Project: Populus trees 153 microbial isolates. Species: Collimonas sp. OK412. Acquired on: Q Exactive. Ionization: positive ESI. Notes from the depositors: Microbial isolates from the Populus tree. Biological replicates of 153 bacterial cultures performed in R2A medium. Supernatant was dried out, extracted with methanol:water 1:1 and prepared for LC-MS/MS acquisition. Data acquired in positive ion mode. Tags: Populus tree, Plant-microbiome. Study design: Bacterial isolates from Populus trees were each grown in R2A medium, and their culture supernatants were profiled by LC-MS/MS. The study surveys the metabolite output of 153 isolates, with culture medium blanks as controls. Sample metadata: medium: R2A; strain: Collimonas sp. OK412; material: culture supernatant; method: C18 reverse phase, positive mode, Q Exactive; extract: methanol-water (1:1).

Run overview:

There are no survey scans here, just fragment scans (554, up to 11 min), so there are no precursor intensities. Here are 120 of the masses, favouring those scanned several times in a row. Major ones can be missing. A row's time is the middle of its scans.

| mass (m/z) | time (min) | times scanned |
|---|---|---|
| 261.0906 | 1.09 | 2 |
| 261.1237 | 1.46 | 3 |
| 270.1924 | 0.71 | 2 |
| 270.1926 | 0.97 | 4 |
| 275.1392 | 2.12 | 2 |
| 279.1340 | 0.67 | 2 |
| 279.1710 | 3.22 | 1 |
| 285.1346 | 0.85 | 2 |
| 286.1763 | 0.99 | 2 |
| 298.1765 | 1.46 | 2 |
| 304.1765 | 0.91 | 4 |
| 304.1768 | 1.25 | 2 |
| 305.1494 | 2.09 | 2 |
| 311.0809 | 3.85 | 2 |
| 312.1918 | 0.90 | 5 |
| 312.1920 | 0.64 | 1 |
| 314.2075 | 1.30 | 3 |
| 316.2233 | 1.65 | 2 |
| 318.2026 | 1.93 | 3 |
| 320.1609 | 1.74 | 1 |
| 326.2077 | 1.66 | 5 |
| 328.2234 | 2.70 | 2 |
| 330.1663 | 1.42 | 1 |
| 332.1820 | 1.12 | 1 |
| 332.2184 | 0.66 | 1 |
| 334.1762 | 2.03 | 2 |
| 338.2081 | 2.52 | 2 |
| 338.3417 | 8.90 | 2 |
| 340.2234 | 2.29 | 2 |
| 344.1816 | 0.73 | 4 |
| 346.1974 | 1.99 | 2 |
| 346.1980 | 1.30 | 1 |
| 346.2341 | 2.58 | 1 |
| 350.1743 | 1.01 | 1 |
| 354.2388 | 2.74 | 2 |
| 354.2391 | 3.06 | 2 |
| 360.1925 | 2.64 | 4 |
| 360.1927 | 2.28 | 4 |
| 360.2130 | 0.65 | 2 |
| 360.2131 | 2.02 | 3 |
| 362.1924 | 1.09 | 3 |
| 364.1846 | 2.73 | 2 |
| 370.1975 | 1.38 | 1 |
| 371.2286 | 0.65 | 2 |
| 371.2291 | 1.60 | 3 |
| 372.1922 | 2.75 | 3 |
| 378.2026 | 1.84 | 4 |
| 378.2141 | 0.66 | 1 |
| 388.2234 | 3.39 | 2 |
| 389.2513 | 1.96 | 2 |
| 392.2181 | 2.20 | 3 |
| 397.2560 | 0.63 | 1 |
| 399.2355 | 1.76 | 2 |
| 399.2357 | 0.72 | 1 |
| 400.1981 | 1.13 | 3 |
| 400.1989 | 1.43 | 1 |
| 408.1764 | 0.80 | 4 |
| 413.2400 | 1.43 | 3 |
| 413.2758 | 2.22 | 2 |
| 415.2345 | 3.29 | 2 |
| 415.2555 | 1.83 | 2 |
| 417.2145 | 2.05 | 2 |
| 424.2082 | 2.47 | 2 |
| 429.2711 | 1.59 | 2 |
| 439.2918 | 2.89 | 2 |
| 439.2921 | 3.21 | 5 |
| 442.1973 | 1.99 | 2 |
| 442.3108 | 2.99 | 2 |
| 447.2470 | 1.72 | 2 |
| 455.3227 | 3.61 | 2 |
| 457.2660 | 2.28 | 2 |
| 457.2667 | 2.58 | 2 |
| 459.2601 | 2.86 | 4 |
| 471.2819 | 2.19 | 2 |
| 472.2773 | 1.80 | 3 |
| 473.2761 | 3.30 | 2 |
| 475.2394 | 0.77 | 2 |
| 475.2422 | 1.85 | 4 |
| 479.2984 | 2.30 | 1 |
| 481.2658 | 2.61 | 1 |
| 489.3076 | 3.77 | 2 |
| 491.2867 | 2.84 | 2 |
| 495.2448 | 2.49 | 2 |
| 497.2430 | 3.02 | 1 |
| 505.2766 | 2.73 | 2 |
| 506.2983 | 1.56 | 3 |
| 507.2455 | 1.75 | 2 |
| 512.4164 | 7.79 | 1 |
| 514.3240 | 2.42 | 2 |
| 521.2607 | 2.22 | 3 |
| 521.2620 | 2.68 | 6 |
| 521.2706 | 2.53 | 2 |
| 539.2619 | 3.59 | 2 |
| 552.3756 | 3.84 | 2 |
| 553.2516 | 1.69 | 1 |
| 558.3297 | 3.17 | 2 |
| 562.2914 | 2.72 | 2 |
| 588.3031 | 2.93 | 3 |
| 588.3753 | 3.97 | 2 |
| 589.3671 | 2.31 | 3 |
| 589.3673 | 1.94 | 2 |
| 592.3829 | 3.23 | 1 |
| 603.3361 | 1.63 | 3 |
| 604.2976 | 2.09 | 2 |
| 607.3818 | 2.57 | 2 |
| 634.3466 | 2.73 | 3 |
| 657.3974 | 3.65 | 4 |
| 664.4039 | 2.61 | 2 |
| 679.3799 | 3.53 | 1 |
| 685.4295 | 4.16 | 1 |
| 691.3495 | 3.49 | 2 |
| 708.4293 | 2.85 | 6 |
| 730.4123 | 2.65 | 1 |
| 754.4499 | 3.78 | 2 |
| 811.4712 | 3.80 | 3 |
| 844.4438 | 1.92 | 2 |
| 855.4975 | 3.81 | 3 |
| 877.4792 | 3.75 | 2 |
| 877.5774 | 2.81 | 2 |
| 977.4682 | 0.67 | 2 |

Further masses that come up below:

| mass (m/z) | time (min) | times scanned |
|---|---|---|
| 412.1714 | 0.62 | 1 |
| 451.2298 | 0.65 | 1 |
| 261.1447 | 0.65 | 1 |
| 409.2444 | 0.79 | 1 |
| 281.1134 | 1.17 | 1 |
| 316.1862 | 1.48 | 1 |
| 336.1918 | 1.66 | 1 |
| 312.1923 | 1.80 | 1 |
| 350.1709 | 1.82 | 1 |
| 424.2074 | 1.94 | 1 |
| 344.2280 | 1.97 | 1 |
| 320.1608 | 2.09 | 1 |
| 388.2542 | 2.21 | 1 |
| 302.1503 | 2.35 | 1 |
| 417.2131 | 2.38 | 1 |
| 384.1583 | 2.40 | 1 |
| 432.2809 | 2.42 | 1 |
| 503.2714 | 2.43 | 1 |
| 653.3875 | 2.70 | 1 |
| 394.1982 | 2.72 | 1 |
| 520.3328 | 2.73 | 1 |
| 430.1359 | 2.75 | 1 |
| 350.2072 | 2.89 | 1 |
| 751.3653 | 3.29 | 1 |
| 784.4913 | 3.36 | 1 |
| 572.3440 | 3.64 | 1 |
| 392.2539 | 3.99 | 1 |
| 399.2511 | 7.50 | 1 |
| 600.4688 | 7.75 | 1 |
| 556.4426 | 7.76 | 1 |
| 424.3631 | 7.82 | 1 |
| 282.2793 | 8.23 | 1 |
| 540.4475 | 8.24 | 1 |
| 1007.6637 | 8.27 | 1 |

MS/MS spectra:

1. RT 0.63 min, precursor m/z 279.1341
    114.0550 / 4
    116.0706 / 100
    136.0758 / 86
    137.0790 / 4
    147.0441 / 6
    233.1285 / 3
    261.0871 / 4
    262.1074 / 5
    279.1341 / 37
C14H18N2O4, seen as [M+H]+. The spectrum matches tyrosyl-proline, NC(Cc1ccc(O)cc1)C(=O)N1CCCC1C(=O)O (MSI level 2). (Carboxylic acids and derivatives).
Assigned peaks:
- 114.0550 = C5H8NO2+ (*N1CCCC1C(=O)O)
- 116.0706 = C5H10NO2+ (*N1CCCC1C(=O)O)
- 136.0758 = C8H10NO+ tyrosine immonium
- 147.0441 = C9H7O2+ (loss of C5H12N2O2)
- 262.1074 = C14H16NO4+ (loss of NH3)
- 279.1341 = C14H19N2O4+ (precursor)

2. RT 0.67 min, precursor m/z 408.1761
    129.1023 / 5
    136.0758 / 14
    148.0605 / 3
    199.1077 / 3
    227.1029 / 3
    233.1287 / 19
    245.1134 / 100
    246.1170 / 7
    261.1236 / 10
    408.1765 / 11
[M+H]+ of C19H25N3O7; probably Tyr-Pro-Glu, NC(Cc1ccc(O)cc1)C(=O)N1CCCC1C(=O)NC(CCC(=O)O)C(=O)O or a near isomer. Class: Polypeptides.
Assigned peaks:
- 136.0758 = C8H10NO+
- 233.1287 = C13H17N2O2+ (loss of C6H9NO5)
- 245.1134 = C10H17N2O5+ (loss of C9H9NO2)
- 261.1236 = C14H17N2O3+ (loss of C5H9NO4)
- 408.1765 = C19H26N3O7+ (precursor)

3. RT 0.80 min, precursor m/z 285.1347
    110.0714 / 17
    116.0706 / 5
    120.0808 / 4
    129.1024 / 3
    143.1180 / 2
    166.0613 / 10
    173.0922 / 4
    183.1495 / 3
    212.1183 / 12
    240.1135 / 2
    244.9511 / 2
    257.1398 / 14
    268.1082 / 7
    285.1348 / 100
Tentatively CYCLO(-HIS-PHE), O=C1NC(Cc2cnc[nH]2)C(=O)NC1Cc1ccccc1 or a related isomer (C15H16N4O2, [M+H]+). Class: Carboxylic acids and derivatives.
Assigned peaks:
- 110.0714 = C5H8N3+ (loss of C10H9NO2)
- 116.0706 = C5H10NO2+ (loss of C10H7N3)
- 120.0808 = C8H10N+ (loss of C7H7N3O2)
- 166.0613 = C7H8N3O2+ (loss of C8H9N)
- 212.1183 = C13H14N3+ (loss of C2H3NO2)
- 240.1135 = C14H14N3O+ (loss of CH3NO)
- 257.1398 = C14H17N4O+ (loss of CO)
- 268.1082 = C15H14N3O2+ (loss of NH3)
- 285.1348 = C15H17N4O2+ (precursor)

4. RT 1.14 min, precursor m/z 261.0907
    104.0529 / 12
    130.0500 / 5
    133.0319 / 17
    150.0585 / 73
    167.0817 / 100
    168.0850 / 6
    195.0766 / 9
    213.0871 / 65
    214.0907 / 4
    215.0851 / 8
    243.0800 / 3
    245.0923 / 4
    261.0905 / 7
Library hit: PyroGlu-Met; C10H16N2O4S; [M+H]+; CSCCC(NC(=O)C1CCC(=O)N1)C(=O)O. A positional isomer or stereoisomer could give the same spectrum. Compound class: Carboxylic acids and derivatives.
Assigned peaks:
- 104.0529 = C4H10NS+ (loss of C6H7NO4)
- 130.0500 = C5H8NO3+ (loss of C5H9NOS)
- 133.0319 = C5H9O2S+ (*C(CCSC)C(=O)O)
- 150.0585 = C5H12NO2S+ (*NC(CCSC)C(=O)O)
- 167.0817 = C8H11N2O2+ (loss of C2H6O2S)
- 195.0766 = C9H11N2O3+
- 213.0871 = C9H13N2O4+ (loss of CH4S)
- 215.0851 = C9H15N2O2S+ (loss of CH2O2)
- 243.0800 = C10H15N2O3S+ (loss of H2O)
- 261.0905 = C10H17N2O4S+ (precursor)

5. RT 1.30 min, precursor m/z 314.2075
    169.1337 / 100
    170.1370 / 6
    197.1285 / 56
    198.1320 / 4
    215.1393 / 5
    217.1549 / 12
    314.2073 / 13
[M+H]+ of C15H27N3O4; probably Pro-Val-Val, CC(C)C(NC(=O)C(NC(=O)C1CCCN1)C(C)C)C(=O)O or a near isomer. Class: Polypeptides.
Assigned peaks:
- 169.1337 = C9H17N2O+ (loss of C6H11NO3)
- 197.1285 = C10H17N2O2+ (loss of C5H11NO2)
- 215.1393 = C10H19N2O3+ (loss of C5H9NO)
- 217.1549 = C10H21N2O3+ (loss of C5H7NO)
- 314.2073 = C15H28N3O4+ (precursor)

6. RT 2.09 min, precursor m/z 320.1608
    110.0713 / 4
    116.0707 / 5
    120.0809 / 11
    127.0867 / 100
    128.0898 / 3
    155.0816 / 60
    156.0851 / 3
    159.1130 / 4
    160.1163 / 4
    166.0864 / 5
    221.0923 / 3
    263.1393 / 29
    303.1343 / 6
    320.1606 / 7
[M+H]+ of C16H21N3O4; probably Gly-Pro-Phe, NCC(=O)N1CCCC1C(=O)NC(Cc1ccccc1)C(=O)O or a near isomer. Class: Polypeptides.
Assigned peaks:
- 110.0713 = C5H8N3+
- 116.0707 = C5H10NO2+
- 120.0809 = C8H10N+
- 127.0867 = C6H11N2O+ (loss of C10H11NO3)
- 155.0816 = C7H11N2O2+ (loss of C9H11NO2)
- 159.1130 = C7H15N2O2+ (loss of C9H7NO2)
- 166.0864 = C9H12NO2+ (loss of C7H10N2O2)
- 263.1393 = C14H19N2O3+ (loss of C2H3NO)
- 303.1343 = C16H19N2O4+ (loss of NH3)
- 320.1606 = C16H22N3O4+ (precursor)

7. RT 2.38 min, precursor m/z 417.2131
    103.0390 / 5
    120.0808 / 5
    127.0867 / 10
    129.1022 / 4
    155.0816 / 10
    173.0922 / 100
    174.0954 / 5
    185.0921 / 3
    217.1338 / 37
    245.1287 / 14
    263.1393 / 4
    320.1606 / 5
Tentatively O=C(O)CNC(=O)C1CCCN1C(=O)C(Cc1ccccc1)NC(=O)C1CCCN1 or a related isomer (C21H28N4O5, [M+H]+).
Assigned peaks:
- 103.0390 = C4H7O3+
- 120.0808 = C8H10N+
- 127.0867 = C6H11N2O+
- 155.0816 = C7H11N2O2+
- 173.0922 = C7H13N2O3+
- 217.1338 = C13H17N2O+
- 245.1287 = C14H17N2O2+ (loss of C7H12N2O3)
- 263.1393 = C14H19N2O3+ (loss of C7H10N2O2)
- 320.1606 = C16H22N3O4+ (loss of C5H7NO)

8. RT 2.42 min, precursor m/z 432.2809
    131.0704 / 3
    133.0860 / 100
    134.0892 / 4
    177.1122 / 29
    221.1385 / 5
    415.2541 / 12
[M+NH4]+ of C18H38O10: Nonaethylene glycol, OCCOCCOCCOCCOCCOCCOCCOCCOCCO. Class: Organooxygen compounds.
Chance of each structure for C18H38O10 [M+NH4]+:
- Nonaethylene glycol, OCCOCCOCCOCCOCCOCCOCCOCCOCCO: 0.92
- something else: 0.08
Assigned peaks:
- 133.0860 = C6H13O3+ (*CCOCCOCCO)
- 177.1122 = C8H17O4+ (*CCOCCOCCOCCO)
- 221.1385 = C10H21O5+ (*CCOCCOCCOCCOCCO)
- 415.2541 = C18H39O10+ (loss of NH3)

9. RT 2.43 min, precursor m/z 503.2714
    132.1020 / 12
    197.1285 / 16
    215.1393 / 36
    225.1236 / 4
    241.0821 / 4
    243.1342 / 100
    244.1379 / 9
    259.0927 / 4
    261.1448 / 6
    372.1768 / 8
Tentatively CC(C)CC(N)C(=O)NC(CCC(=O)O)C(=O)NC(CCC(=O)O)C(=O)NC(CC(C)C)C(=O)O or a related isomer (C22H38N4O9, [M+H]+). Class: Polypeptides.
Chance of each structure for C22H38N4O9 [M+H]+:
- CC(C)CC(N)C(=O)NC(CCC(=O)O)C(=O)NC(CCC(=O)O)C(=O)NC(CC(C)C)C(=O)O: 0.16
- something else: 0.84
Assigned peaks:
- 132.1020 = C6H14NO2+
- 197.1285 = C10H17N2O2+
- 215.1393 = C10H19N2O3+
- 243.1342 = C11H19N2O4+
- 261.1448 = C11H21N2O5+
- 372.1768 = C16H26N3O7+ (loss of C6H13NO2)

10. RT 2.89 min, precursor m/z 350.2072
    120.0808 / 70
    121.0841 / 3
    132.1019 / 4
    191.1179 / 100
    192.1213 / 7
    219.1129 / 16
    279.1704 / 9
Tentatively Ala-Phe-Leu, CC(C)CC(NC(=O)C(Cc1ccccc1)NC(=O)C(C)N)C(=O)O or a related isomer (C18H27N3O4, [M+H]+).
Chance of each structure for C18H27N3O4 [M+H]+:
- Ala-Phe-Leu, CC(C)CC(NC(=O)C(Cc1ccccc1)NC(=O)C(C)N)C(=O)O: 0.11
- Ala-Phe-Ile, CCC(C)C(NC(=O)C(Cc1ccccc1)NC(=O)C(C)N)C(=O)O: 0.06
- something else: 0.83
Assigned peaks:
- 120.0808 = C8H10N+
- 191.1179 = C11H15N2O+ (loss of C7H13NO3)
- 219.1129 = C12H15N2O2+ (loss of C6H13NO2)
- 279.1704 = C15H23N2O3+ (loss of C3H5NO)

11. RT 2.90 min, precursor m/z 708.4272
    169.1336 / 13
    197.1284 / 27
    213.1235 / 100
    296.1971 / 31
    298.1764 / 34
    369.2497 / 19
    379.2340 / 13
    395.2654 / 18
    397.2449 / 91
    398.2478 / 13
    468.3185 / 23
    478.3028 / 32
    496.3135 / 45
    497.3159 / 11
[M+H]+ of C34H57N7O9; probably CC(C)C(NC(=O)C(NC(=O)C1CCCN1C(=O)C(N)C(C)O)C(C)C)C(=O)NC(C(=O)N1CCCC1C(=O)N1CCCC1C(=O)O)C(C)C or a near isomer. Class: Polypeptides.
Assigned peaks:
- 169.1336 = C9H17N2O+
- 197.1284 = C10H17N2O2+
- 213.1235 = C10H17N2O3+
- 296.1971 = C15H26N3O3+
- 298.1764 = C14H24N3O4+
- 496.3135 = C24H42N5O6+

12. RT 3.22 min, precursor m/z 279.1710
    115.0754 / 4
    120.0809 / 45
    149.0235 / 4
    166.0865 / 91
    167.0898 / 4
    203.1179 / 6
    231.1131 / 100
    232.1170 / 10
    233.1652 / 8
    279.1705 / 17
Tentatively H-Leu-Phe-OH, CC(C)CC(N)C(=O)NC(Cc1ccccc1)C(=O)O or a related isomer (C15H22N2O3, [M+H]+). Class: Carboxylic acids and derivatives.
Assigned peaks:
- 120.0809 = C8H10N+ (loss of C7H13NO3)
- 166.0865 = C9H12NO2+ (loss of C6H11NO)
- 203.1179 = C12H15N2O+ (loss of C3H8O2)
- 231.1131 = C13H15N2O2+
- 233.1652 = C14H21N2O+ (loss of CH2O2)
- 279.1705 = C15H23N2O3+ (precursor)

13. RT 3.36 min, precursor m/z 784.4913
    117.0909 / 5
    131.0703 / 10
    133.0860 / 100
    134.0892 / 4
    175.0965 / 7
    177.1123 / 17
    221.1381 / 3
Tentatively HO-PEG17-OH, OCCOCCOCCOCCOCCOCCOCCOCCOCCOCCOCCOCCOCCOCCOCCOCCOCCO (C34H70O18, [M+NH4]+). Class: Organooxygen compounds.
Chance of each structure for C34H70O18 [M+NH4]+:
- HO-PEG17-OH, OCCOCCOCCOCCOCCOCCOCCOCCOCCOCCOCCOCCOCCOCCOCCOCCOCCO: 0.57
- something else: 0.43
Assigned peaks:
- 117.0909 = C6H13O2+
- 131.0703 = C6H11O3+
- 133.0860 = C6H13O3+
- 175.0965 = C8H15O4+
- 177.1123 = C8H17O4+

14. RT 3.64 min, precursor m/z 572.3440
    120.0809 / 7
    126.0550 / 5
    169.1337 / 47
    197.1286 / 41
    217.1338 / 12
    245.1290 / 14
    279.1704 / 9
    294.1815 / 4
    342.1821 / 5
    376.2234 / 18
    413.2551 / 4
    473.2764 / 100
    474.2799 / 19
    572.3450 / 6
Tentatively CC(C)CC(NC(=O)C(Cc1ccccc1)NC(=O)C1CCCN1C(=O)C1CCCN1C(=O)C(N)C(C)C)C(=O)O or a related isomer (C30H45N5O6, [M+H]+). Class: Polypeptides.
Assigned peaks:
- 120.0809 = C8H10N+
- 126.0550 = C6H8NO2+
- 169.1337 = C9H17N2O+
- 197.1286 = C10H17N2O2+
- 217.1338 = C13H17N2O+
- 245.1290 = C14H17N2O2+
- 279.1704 = C15H23N2O3+
- 294.1815 = C15H24N3O3+
- 342.1821 = C19H24N3O3+
- 376.2234 = C20H30N3O4+ (loss of C10H16N2O2)
- 413.2551 = C23H33N4O3+ (loss of C7H13NO3)
- 473.2764 = C25H37N4O5+ (loss of C5H9NO)
- 572.3450 = C30H46N5O6+ (precursor)

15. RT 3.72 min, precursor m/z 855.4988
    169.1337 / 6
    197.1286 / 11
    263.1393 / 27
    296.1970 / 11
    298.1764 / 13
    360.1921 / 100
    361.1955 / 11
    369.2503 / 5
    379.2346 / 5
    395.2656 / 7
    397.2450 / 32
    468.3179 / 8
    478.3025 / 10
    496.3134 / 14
Tentatively CC(C)C(NC(=O)C(NC(=O)C1CCCN1C(=O)C(N)C(C)O)C(C)C)C(=O)NC(C(=O)N1CCCC1C(=O)N1CCCC1C(=O)NC(Cc1ccccc1)C(=O)O)C(C)C or a related isomer (C43H66N8O10, [M+H]+). Class: Polypeptides.
Assigned peaks:
- 169.1337 = C9H17N2O+
- 197.1286 = C10H17N2O2+
- 263.1393 = C14H19N2O3+
- 296.1970 = C15H26N3O3+
- 298.1764 = C14H24N3O4+

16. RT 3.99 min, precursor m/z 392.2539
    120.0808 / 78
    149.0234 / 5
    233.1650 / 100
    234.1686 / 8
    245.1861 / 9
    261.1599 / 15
Tentatively Phe-Leu-Leu, CC(C)CC(NC(=O)C(CC(C)C)NC(=O)C(N)Cc1ccccc1)C(=O)O or a related isomer (C21H33N3O4, [M+H]+). Class: Polypeptides.
Chance of each structure for C21H33N3O4 [M+H]+:
- Phe-Leu-Leu, CC(C)CC(NC(=O)C(CC(C)C)NC(=O)C(N)Cc1ccccc1)C(=O)O: 0.34
- Phe-Leu-Ile, CCC(C)C(NC(=O)C(CC(C)C)NC(=O)C(N)Cc1ccccc1)C(=O)O: 0.14
- Phe-Ile-Leu, CCC(C)C(NC(=O)C(N)Cc1ccccc1)C(=O)NC(CC(C)C)C(=O)O: 0.08
- Phe-Ile-Ile, CCC(C)C(NC(=O)C(NC(=O)C(N)Cc1ccccc1)C(C)CC)C(=O)O: 0.05
- something else: 0.39
Assigned peaks:
- 120.0808 = C8H10N+
- 149.0234 = C8H5O3+
- 233.1650 = C14H21N2O+ (loss of C7H13NO3)
- 245.1861 = C12H25N2O3+ (loss of C9H9NO)
- 261.1599 = C15H21N2O2+ (loss of C6H13NO2)

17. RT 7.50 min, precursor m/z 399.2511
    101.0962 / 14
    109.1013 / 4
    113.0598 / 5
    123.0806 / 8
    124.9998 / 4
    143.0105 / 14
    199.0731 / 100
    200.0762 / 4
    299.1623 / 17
[M+H]+ of C18H39O7P. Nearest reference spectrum Tri(butoxyethyl)phosphate, CCCCOCCOP(=O)(OCCOCCCC)OCCOCCCC; the fit is partial, so an isomer is as likely. Belongs to Organic acids and derivatives > Organic phosphoric acids and derivatives.
Assigned peaks:
- 124.9998 = C2H6O4P+
- 143.0105 = C2H8O5P+
- 199.0731 = C6H16O5P+
- 299.1623 = C12H28O6P+ (loss of C6H12O)

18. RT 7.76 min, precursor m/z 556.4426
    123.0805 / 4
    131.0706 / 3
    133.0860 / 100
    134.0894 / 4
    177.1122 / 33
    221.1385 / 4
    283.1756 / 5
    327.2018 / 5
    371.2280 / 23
Tentatively Octaethylene glycol monododecyl ether, CCCCCCCCCCCCOCCOCCOCCOCCOCCOCCOCCOCCO or a related isomer (C28H58O9, [M+NH4]+). Class: Organooxygen compounds.
Assigned peaks:
- 133.0860 = C6H13O3+
- 177.1122 = C8H17O4+
- 221.1385 = C10H21O5+
- 283.1756 = C12H27O7+
- 327.2018 = C14H31O8+
- 371.2280 = C16H35O9+ (loss of C12H27N)

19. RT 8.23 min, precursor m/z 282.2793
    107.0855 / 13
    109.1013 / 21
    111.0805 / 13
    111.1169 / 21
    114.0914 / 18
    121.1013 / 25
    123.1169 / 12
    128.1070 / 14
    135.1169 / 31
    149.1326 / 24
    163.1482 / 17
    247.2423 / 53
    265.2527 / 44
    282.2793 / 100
Tentatively the lipid FA 18:1 amide (C18H35NO, [M+H]+).
Assigned peaks:
- 107.0855 = C8H11+
- 109.1013 = C8H13+ (loss of C10H23NO)
- 111.0805 = C7H11O+ (loss of C11H25N)
- 111.1169 = C8H15+ (loss of C10H21NO)
- 114.0914 = C6H12NO+ (loss of C12H24)
- 121.1013 = C9H13+
- 123.1169 = C9H15+ (loss of C9H21NO)
- 128.1070 = C7H14NO+ (loss of C11H22)
- 135.1169 = C10H15+
- 149.1326 = C11H17+
- 247.2423 = C18H31+ (loss of H2O + NH3)
- 265.2527 = C18H33O+ (loss of NH3)
- 282.2793 = C18H36NO+ (precursor)

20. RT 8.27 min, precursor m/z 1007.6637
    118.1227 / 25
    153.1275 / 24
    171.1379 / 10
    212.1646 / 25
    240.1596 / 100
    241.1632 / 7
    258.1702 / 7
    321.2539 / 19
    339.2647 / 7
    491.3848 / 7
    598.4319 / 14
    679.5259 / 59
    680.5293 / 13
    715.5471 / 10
Tentatively CCCCCCCC(CC(=O)NC(CO)C(=O)NC(CO)CC(C)C)OC(=O)CC(CCCCCCC)OC(=O)CC(CCCCCCC)OC1OC(C)C(O)C(OC2OC(C)C(O)C(O)C2O)C1O or a related isomer (C51H94N2O17, [M+H]+). Class: Fatty Acyls.
Chance of each structure for C51H94N2O17 [M+H]+:
- CCCCCCCC(CC(=O)NC(CO)C(=O)NC(CO)CC(C)C)OC(=O)CC(CCCCCCC)OC(=O)CC(CCCCCCC)OC1OC(C)C(O)C(OC2OC(C)C(O)C(O)C2O)C1O: 0.19
- something else: 0.81
Assigned peaks:
- 118.1227 = C6H16NO+
- 153.1275 = C10H17O+
- 171.1379 = C10H19O2+
- 212.1646 = C12H22NO2+
- 240.1596 = C13H22NO3+
- 258.1702 = C13H24NO4+
- 321.2539 = C19H33N2O2+
- 339.2647 = C19H35N2O3+
- 491.3848 = C29H51N2O4+
- 598.4319 = C33H60NO8+
- 679.5259 = C39H71N2O7+
- 715.5471 = C39H75N2O9+

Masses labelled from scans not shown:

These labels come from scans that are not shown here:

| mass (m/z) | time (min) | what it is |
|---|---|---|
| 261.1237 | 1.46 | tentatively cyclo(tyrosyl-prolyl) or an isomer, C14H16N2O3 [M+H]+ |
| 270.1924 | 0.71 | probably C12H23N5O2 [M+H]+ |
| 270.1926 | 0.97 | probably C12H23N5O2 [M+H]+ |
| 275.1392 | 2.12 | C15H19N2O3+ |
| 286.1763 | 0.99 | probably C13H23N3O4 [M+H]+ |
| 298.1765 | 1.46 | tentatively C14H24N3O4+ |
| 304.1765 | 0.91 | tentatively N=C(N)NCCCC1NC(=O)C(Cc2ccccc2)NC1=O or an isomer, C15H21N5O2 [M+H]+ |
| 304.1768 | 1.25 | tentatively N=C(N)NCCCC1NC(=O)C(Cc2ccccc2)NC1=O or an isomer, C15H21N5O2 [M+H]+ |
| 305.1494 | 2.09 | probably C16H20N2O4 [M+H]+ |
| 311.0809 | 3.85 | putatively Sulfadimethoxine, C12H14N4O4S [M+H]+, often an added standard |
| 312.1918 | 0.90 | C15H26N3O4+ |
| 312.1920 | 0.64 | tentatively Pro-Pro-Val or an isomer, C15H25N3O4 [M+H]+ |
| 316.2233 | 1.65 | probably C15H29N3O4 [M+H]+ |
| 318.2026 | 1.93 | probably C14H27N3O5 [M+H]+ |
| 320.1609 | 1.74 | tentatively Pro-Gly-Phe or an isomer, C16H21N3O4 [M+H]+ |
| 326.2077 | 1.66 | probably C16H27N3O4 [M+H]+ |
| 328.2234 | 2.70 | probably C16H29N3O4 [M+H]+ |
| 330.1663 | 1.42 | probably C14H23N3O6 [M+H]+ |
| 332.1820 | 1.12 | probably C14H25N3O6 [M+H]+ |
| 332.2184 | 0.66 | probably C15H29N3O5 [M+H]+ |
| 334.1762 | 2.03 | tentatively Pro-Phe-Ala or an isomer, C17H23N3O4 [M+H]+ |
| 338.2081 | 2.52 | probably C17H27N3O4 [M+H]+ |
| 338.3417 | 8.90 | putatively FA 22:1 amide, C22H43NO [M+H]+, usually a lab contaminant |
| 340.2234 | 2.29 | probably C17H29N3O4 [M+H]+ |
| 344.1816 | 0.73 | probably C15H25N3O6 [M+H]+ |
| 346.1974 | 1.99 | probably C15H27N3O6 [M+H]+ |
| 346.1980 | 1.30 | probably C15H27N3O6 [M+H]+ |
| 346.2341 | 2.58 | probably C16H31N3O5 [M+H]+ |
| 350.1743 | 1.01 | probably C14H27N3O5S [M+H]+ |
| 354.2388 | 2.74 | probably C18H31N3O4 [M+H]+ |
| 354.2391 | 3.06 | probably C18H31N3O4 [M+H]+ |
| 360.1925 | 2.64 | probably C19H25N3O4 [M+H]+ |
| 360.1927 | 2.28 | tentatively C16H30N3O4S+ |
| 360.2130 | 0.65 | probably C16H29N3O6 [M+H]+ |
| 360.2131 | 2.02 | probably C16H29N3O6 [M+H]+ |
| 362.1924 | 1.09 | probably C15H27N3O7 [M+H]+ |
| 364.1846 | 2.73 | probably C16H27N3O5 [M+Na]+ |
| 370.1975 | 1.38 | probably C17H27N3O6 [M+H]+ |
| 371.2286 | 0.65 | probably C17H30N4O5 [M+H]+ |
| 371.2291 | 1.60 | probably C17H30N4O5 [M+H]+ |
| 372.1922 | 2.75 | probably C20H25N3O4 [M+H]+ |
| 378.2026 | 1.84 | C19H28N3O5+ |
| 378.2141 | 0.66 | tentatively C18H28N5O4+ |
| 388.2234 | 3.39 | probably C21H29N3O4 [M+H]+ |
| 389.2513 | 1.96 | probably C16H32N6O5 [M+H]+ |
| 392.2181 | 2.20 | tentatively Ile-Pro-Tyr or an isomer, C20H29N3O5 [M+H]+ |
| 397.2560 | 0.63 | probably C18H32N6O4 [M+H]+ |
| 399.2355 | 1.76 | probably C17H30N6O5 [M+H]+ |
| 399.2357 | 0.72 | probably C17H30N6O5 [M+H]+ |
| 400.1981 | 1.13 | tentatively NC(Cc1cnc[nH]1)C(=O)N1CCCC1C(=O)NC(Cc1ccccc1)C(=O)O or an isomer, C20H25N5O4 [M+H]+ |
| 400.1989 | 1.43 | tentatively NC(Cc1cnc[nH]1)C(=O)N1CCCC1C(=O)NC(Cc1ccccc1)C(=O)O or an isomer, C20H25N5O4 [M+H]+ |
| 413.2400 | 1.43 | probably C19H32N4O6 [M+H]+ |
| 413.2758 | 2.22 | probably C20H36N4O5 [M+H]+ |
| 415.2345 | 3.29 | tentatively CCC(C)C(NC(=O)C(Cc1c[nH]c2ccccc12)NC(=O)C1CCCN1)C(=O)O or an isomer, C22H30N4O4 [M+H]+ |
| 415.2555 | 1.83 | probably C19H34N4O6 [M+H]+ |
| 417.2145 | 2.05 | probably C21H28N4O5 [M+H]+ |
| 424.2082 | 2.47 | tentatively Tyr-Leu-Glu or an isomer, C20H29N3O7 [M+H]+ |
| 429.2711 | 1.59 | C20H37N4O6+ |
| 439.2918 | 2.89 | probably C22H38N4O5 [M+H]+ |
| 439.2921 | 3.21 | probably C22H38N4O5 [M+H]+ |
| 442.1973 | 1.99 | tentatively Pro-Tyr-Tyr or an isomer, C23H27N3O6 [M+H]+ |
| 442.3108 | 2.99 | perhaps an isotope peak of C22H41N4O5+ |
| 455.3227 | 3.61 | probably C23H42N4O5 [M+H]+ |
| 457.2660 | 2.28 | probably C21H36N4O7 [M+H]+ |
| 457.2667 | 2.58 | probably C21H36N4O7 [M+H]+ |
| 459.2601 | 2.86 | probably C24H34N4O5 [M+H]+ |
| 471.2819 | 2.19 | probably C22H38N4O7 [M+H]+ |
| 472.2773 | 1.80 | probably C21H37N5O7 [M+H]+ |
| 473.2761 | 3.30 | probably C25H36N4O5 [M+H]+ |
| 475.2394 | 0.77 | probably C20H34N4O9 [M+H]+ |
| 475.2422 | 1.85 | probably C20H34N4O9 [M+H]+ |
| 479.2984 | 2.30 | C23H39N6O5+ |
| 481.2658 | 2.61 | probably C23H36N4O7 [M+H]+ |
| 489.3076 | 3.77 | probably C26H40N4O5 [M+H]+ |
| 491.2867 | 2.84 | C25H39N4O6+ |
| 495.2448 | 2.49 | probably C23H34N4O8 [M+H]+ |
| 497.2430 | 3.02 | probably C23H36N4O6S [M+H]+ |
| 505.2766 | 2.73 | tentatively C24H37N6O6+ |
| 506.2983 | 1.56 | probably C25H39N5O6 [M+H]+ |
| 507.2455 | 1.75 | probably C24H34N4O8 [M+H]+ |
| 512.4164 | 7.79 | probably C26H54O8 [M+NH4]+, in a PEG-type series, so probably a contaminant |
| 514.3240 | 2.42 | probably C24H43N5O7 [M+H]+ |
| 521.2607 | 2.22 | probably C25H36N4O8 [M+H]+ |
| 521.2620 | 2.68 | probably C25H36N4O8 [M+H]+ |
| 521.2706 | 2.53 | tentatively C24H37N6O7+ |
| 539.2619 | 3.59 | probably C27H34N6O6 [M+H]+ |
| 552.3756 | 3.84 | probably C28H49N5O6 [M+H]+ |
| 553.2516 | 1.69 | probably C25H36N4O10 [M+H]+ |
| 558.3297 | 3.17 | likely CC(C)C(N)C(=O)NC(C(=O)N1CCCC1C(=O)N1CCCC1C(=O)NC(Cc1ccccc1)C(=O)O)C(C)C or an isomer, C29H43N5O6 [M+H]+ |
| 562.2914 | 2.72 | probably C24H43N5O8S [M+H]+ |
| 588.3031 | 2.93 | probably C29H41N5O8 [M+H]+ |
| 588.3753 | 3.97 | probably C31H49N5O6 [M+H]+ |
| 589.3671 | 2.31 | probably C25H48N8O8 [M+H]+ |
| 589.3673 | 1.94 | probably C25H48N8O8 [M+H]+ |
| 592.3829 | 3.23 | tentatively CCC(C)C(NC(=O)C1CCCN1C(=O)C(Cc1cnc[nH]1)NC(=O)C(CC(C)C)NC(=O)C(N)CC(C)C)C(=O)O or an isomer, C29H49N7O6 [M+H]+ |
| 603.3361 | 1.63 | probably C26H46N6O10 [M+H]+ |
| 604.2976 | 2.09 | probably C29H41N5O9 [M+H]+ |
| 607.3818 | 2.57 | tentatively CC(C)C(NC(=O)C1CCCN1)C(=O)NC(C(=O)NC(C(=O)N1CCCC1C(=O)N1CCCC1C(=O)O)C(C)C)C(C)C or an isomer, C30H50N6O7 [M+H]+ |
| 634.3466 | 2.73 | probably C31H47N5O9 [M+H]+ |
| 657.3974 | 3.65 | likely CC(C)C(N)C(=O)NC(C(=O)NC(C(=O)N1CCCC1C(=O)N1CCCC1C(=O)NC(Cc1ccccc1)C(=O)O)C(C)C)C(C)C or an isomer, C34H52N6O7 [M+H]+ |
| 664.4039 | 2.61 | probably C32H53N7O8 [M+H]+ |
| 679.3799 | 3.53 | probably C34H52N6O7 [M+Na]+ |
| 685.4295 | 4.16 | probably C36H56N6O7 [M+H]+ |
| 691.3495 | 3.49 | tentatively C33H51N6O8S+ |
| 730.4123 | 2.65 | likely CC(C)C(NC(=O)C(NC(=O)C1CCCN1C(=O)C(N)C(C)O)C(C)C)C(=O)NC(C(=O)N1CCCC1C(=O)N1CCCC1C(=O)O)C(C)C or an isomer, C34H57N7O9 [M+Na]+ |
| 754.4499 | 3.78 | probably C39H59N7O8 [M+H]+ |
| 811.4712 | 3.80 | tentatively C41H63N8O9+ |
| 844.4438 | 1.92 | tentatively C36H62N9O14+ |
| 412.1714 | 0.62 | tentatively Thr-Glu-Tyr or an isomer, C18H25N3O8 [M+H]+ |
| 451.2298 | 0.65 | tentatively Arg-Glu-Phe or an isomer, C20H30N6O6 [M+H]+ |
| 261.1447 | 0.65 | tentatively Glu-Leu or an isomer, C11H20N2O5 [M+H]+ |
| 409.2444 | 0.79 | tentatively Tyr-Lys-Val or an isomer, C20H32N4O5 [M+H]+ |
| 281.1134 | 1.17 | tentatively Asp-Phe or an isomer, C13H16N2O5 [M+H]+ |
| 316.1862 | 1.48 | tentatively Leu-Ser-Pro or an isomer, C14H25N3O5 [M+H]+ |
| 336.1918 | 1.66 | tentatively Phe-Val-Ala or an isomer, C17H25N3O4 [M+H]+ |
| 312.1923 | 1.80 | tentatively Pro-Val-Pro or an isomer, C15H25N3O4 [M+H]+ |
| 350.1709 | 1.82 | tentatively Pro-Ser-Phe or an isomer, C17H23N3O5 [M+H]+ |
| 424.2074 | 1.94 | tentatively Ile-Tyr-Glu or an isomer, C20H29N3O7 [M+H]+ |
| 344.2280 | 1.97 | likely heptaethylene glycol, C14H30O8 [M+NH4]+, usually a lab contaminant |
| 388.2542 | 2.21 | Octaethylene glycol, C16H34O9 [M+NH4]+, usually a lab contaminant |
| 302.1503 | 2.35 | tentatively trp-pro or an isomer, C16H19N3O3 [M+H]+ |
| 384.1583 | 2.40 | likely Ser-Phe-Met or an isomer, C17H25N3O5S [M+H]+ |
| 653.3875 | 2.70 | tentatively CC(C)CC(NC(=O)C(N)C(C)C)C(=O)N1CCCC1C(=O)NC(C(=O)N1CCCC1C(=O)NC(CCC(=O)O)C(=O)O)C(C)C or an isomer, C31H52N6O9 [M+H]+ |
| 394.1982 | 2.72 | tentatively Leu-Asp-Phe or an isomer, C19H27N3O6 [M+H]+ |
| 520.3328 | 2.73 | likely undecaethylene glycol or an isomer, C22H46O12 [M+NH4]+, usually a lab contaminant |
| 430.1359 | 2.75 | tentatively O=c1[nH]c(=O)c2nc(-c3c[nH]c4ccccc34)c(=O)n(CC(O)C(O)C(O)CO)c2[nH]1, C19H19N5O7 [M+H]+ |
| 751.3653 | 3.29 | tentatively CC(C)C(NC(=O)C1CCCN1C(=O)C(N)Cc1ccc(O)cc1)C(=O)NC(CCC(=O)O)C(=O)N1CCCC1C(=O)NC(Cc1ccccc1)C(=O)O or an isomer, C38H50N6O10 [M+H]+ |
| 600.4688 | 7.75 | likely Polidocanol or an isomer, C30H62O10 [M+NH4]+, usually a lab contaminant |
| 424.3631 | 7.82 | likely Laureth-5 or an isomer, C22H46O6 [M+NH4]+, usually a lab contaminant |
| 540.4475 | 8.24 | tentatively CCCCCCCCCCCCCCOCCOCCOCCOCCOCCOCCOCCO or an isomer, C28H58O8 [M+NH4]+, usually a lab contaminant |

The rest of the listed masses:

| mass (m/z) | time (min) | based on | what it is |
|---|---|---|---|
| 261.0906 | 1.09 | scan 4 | putatively PyroGlu-Met, C10H16N2O4S [M+H]+ |
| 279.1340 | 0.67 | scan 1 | putatively tyrosyl-proline, C14H18N2O4 [M+H]+ |
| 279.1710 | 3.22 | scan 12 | tentatively H-Leu-Phe-OH or an isomer, C15H22N2O3 [M+H]+ |
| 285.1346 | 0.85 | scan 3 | tentatively CYCLO(-HIS-PHE) or an isomer, C15H16N4O2 [M+H]+ |
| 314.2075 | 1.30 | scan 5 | likely Pro-Val-Val or an isomer, C15H27N3O4 [M+H]+ |
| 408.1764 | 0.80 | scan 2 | likely Tyr-Pro-Glu or an isomer, C19H25N3O7 [M+H]+ |
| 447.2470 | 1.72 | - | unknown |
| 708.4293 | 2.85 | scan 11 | likely CC(C)C(NC(=O)C(NC(=O)C1CCCN1C(=O)C(N)C(C)O)C(C)C)C(=O)NC(C(=O)N1CCCC1C(=O)N1CCCC1C(=O)O)C(C)C or an isomer, C34H57N7O9 [M+H]+ |
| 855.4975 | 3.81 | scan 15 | tentatively CC(C)C(NC(=O)C(NC(=O)C1CCCN1C(=O)C(N)C(C)O)C(C)C)C(=O)NC(C(=O)N1CCCC1C(=O)N1CCCC1C(=O)NC(Cc1ccccc1)C(=O)O)C(C)C or an isomer, C43H66N8O10 [M+H]+ |
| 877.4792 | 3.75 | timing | probably [M+Na]+ of the molecule that gives 855.4975 (C43H66N8O10) |
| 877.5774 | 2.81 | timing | probably [2M+H]+ of the molecule that gives 439.2918 (C22H38N4O5) |
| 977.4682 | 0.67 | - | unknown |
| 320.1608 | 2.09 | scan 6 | likely Gly-Pro-Phe or an isomer, C16H21N3O4 [M+H]+ |
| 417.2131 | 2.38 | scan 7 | tentatively O=C(O)CNC(=O)C1CCCN1C(=O)C(Cc1ccccc1)NC(=O)C1CCCN1 or an isomer, C21H28N4O5 [M+H]+ |
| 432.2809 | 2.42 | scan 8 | Nonaethylene glycol, C18H38O10 [M+NH4]+, usually a lab contaminant |
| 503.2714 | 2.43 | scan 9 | tentatively CC(C)CC(N)C(=O)NC(CCC(=O)O)C(=O)NC(CCC(=O)O)C(=O)NC(CC(C)C)C(=O)O or an isomer, C22H38N4O9 [M+H]+ |
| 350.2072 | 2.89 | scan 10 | tentatively Ala-Phe-Leu or an isomer, C18H27N3O4 [M+H]+ |
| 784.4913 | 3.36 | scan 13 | tentatively HO-PEG17-OH, C34H70O18 [M+NH4]+, usually a lab contaminant |
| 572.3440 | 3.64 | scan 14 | tentatively CC(C)CC(NC(=O)C(Cc1ccccc1)NC(=O)C1CCCN1C(=O)C1CCCN1C(=O)C(N)C(C)C)C(=O)O or an isomer, C30H45N5O6 [M+H]+ |
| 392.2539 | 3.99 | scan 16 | tentatively Phe-Leu-Leu or an isomer, C21H33N3O4 [M+H]+ |
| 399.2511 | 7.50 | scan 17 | tentatively Tri(butoxyethyl)phosphate or an isomer, C18H39O7P [M+H]+, usually a lab contaminant |
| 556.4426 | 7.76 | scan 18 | tentatively Octaethylene glycol monododecyl ether or an isomer, C28H58O9 [M+NH4]+, usually a lab contaminant |
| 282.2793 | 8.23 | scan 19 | tentatively FA 18:1 amide, C18H35NO [M+H]+, usually a lab contaminant |
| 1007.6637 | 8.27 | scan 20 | tentatively CCCCCCCC(CC(=O)NC(CO)C(=O)NC(CO)CC(C)C)OC(=O)CC(CCCCCCC)OC(=O)CC(CCCCCCC)OC1OC(C)C(O)C(OC2OC(C)C(O)C(O)C2O)C1O or an isomer, C51H94N2O17 [M+H]+ |

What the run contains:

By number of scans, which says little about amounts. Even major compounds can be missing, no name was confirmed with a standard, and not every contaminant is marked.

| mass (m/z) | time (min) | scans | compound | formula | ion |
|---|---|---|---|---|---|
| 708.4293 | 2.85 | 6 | likely CC(C)C(NC(=O)C(NC(=O)C1CCCN1C(=O)C(N)C(C)O)C(C)C)C(=O)NC(C(=O)N1CCCC1C(=O)N1CCCC1C(=O)O)C(C)C or an isomer | C34H57N7O9 | [M+H]+ |
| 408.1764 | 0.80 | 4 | likely Tyr-Pro-Glu or an isomer | C19H25N3O7 | [M+H]+ |
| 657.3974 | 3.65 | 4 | likely CC(C)C(N)C(=O)NC(C(=O)NC(C(=O)N1CCCC1C(=O)N1CCCC1C(=O)NC(Cc1ccccc1)C(=O)O)C(C)C)C(C)C or an isomer | C34H52N6O7 | [M+H]+ |
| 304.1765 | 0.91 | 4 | tentatively N=C(N)NCCCC1NC(=O)C(Cc2ccccc2)NC1=O or an isomer | C15H21N5O2 | [M+H]+ |
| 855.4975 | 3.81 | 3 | tentatively CC(C)C(NC(=O)C(NC(=O)C1CCCN1C(=O)C(N)C(C)O)C(C)C)C(=O)NC(C(=O)N1CCCC1C(=O)N1CCCC1C(=O)NC(Cc1ccccc1)C(=O)O)C(C)C or an isomer | C43H66N8O10 | [M+H]+ |
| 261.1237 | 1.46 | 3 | tentatively cyclo(tyrosyl-prolyl) or an isomer | C14H16N2O3 | [M+H]+ |
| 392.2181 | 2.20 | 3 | tentatively Ile-Pro-Tyr or an isomer | C20H29N3O5 | [M+H]+ |
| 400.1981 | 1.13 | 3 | tentatively NC(Cc1cnc[nH]1)C(=O)N1CCCC1C(=O)NC(Cc1ccccc1)C(=O)O or an isomer | C20H25N5O4 | [M+H]+ |
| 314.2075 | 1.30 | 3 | likely Pro-Val-Val or an isomer | C15H27N3O4 | [M+H]+ |
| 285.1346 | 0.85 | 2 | tentatively CYCLO(-HIS-PHE) or an isomer | C15H16N4O2 | [M+H]+ |
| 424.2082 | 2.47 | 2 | tentatively Tyr-Leu-Glu or an isomer | C20H29N3O7 | [M+H]+ |
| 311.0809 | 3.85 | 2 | putatively Sulfadimethoxine, often an added standard | C12H14N4O4S | [M+H]+ |
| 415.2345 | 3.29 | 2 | tentatively CCC(C)C(NC(=O)C(Cc1c[nH]c2ccccc12)NC(=O)C1CCCN1)C(=O)O or an isomer | C22H30N4O4 | [M+H]+ |
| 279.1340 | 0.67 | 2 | putatively tyrosyl-proline | C14H18N2O4 | [M+H]+ |
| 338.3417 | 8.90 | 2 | putatively FA 22:1 amide, usually a lab contaminant | C22H43NO | [M+H]+ |
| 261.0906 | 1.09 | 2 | putatively PyroGlu-Met | C10H16N2O4S | [M+H]+ |
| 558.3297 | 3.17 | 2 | likely CC(C)C(N)C(=O)NC(C(=O)N1CCCC1C(=O)N1CCCC1C(=O)NC(Cc1ccccc1)C(=O)O)C(C)C or an isomer | C29H43N5O6 | [M+H]+ |
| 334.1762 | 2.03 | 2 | tentatively Pro-Phe-Ala or an isomer | C17H23N3O4 | [M+H]+ |
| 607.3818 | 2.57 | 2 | tentatively CC(C)C(NC(=O)C1CCCN1)C(=O)NC(C(=O)NC(C(=O)N1CCCC1C(=O)N1CCCC1C(=O)O)C(C)C)C(C)C or an isomer | C30H50N6O7 | [M+H]+ |
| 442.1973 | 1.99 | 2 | tentatively Pro-Tyr-Tyr or an isomer | C23H27N3O6 | [M+H]+ |
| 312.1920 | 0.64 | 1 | tentatively Pro-Pro-Val or an isomer | C15H25N3O4 | [M+H]+ |
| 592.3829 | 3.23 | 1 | tentatively CCC(C)C(NC(=O)C1CCCN1C(=O)C(Cc1cnc[nH]1)NC(=O)C(CC(C)C)NC(=O)C(N)CC(C)C)C(=O)O or an isomer | C29H49N7O6 | [M+H]+ |
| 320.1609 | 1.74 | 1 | tentatively Pro-Gly-Phe or an isomer | C16H21N3O4 | [M+H]+ |
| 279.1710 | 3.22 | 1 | tentatively H-Leu-Phe-OH or an isomer | C15H22N2O3 | [M+H]+ |
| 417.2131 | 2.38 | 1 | tentatively O=C(O)CNC(=O)C1CCCN1C(=O)C(Cc1ccccc1)NC(=O)C1CCCN1 or an isomer | C21H28N4O5 | [M+H]+ |
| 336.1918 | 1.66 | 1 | tentatively Phe-Val-Ala or an isomer | C17H25N3O4 | [M+H]+ |
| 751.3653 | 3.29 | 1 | tentatively CC(C)C(NC(=O)C1CCCN1C(=O)C(N)Cc1ccc(O)cc1)C(=O)NC(CCC(=O)O)C(=O)N1CCCC1C(=O)NC(Cc1ccccc1)C(=O)O or an isomer | C38H50N6O10 | [M+H]+ |
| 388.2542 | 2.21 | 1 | Octaethylene glycol, usually a lab contaminant | C16H34O9 | [M+NH4]+ |
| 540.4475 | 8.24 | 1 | tentatively CCCCCCCCCCCCCCOCCOCCOCCOCCOCCOCCOCCO or an isomer, usually a lab contaminant | C28H58O8 | [M+NH4]+ |
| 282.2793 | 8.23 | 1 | tentatively FA 18:1 amide, usually a lab contaminant | C18H35NO | [M+H]+ |
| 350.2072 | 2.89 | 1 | tentatively Ala-Phe-Leu or an isomer | C18H27N3O4 | [M+H]+ |
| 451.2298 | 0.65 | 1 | tentatively Arg-Glu-Phe or an isomer | C20H30N6O6 | [M+H]+ |
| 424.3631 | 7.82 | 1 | likely Laureth-5 or an isomer, usually a lab contaminant | C22H46O6 | [M+NH4]+ |
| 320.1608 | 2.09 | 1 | likely Gly-Pro-Phe or an isomer | C16H21N3O4 | [M+H]+ |
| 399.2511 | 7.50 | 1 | tentatively Tri(butoxyethyl)phosphate or an isomer, usually a lab contaminant | C18H39O7P | [M+H]+ |
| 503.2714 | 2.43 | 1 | tentatively CC(C)CC(N)C(=O)NC(CCC(=O)O)C(=O)NC(CCC(=O)O)C(=O)NC(CC(C)C)C(=O)O or an isomer | C22H38N4O9 | [M+H]+ |
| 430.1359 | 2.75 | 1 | tentatively O=c1[nH]c(=O)c2nc(-c3c[nH]c4ccccc34)c(=O)n(CC(O)C(O)C(O)CO)c2[nH]1 | C19H19N5O7 | [M+H]+ |
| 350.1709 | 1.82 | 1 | tentatively Pro-Ser-Phe or an isomer | C17H23N3O5 | [M+H]+ |
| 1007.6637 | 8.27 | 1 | tentatively CCCCCCCC(CC(=O)NC(CO)C(=O)NC(CO)CC(C)C)OC(=O)CC(CCCCCCC)OC(=O)CC(CCCCCCC)OC1OC(C)C(O)C(OC2OC(C)C(O)C(O)C2O)C1O or an isomer | C51H94N2O17 | [M+H]+ |
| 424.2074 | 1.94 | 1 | tentatively Ile-Tyr-Glu or an isomer | C20H29N3O7 | [M+H]+ |
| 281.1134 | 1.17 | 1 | tentatively Asp-Phe or an isomer | C13H16N2O5 | [M+H]+ |
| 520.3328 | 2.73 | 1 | likely undecaethylene glycol or an isomer, usually a lab contaminant | C22H46O12 | [M+NH4]+ |
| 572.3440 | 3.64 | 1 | tentatively CC(C)CC(NC(=O)C(Cc1ccccc1)NC(=O)C1CCCN1C(=O)C1CCCN1C(=O)C(N)C(C)C)C(=O)O or an isomer | C30H45N5O6 | [M+H]+ |
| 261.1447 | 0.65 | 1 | tentatively Glu-Leu or an isomer | C11H20N2O5 | [M+H]+ |
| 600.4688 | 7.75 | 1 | likely Polidocanol or an isomer, usually a lab contaminant | C30H62O10 | [M+NH4]+ |
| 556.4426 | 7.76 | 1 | tentatively Octaethylene glycol monododecyl ether or an isomer, usually a lab contaminant | C28H58O9 | [M+NH4]+ |
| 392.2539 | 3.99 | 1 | tentatively Phe-Leu-Leu or an isomer | C21H33N3O4 | [M+H]+ |
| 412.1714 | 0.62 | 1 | tentatively Thr-Glu-Tyr or an isomer | C18H25N3O8 | [M+H]+ |
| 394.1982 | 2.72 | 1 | tentatively Leu-Asp-Phe or an isomer | C19H27N3O6 | [M+H]+ |
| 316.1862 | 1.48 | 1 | tentatively Leu-Ser-Pro or an isomer | C14H25N3O5 | [M+H]+ |
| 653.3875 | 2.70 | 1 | tentatively CC(C)CC(NC(=O)C(N)C(C)C)C(=O)N1CCCC1C(=O)NC(C(=O)N1CCCC1C(=O)NC(CCC(=O)O)C(=O)O)C(C)C or an isomer | C31H52N6O9 | [M+H]+ |
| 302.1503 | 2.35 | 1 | tentatively trp-pro or an isomer | C16H19N3O3 | [M+H]+ |
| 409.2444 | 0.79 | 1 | tentatively Tyr-Lys-Val or an isomer | C20H32N4O5 | [M+H]+ |
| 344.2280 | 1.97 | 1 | likely heptaethylene glycol, usually a lab contaminant | C14H30O8 | [M+NH4]+ |
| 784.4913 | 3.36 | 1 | tentatively HO-PEG17-OH, usually a lab contaminant | C34H70O18 | [M+NH4]+ |
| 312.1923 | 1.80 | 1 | tentatively Pro-Val-Pro or an isomer | C15H25N3O4 | [M+H]+ |
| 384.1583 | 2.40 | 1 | likely Ser-Phe-Met or an isomer | C17H25N3O5S | [M+H]+ |
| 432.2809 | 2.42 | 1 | Nonaethylene glycol, usually a lab contaminant | C18H38O10 | [M+NH4]+ |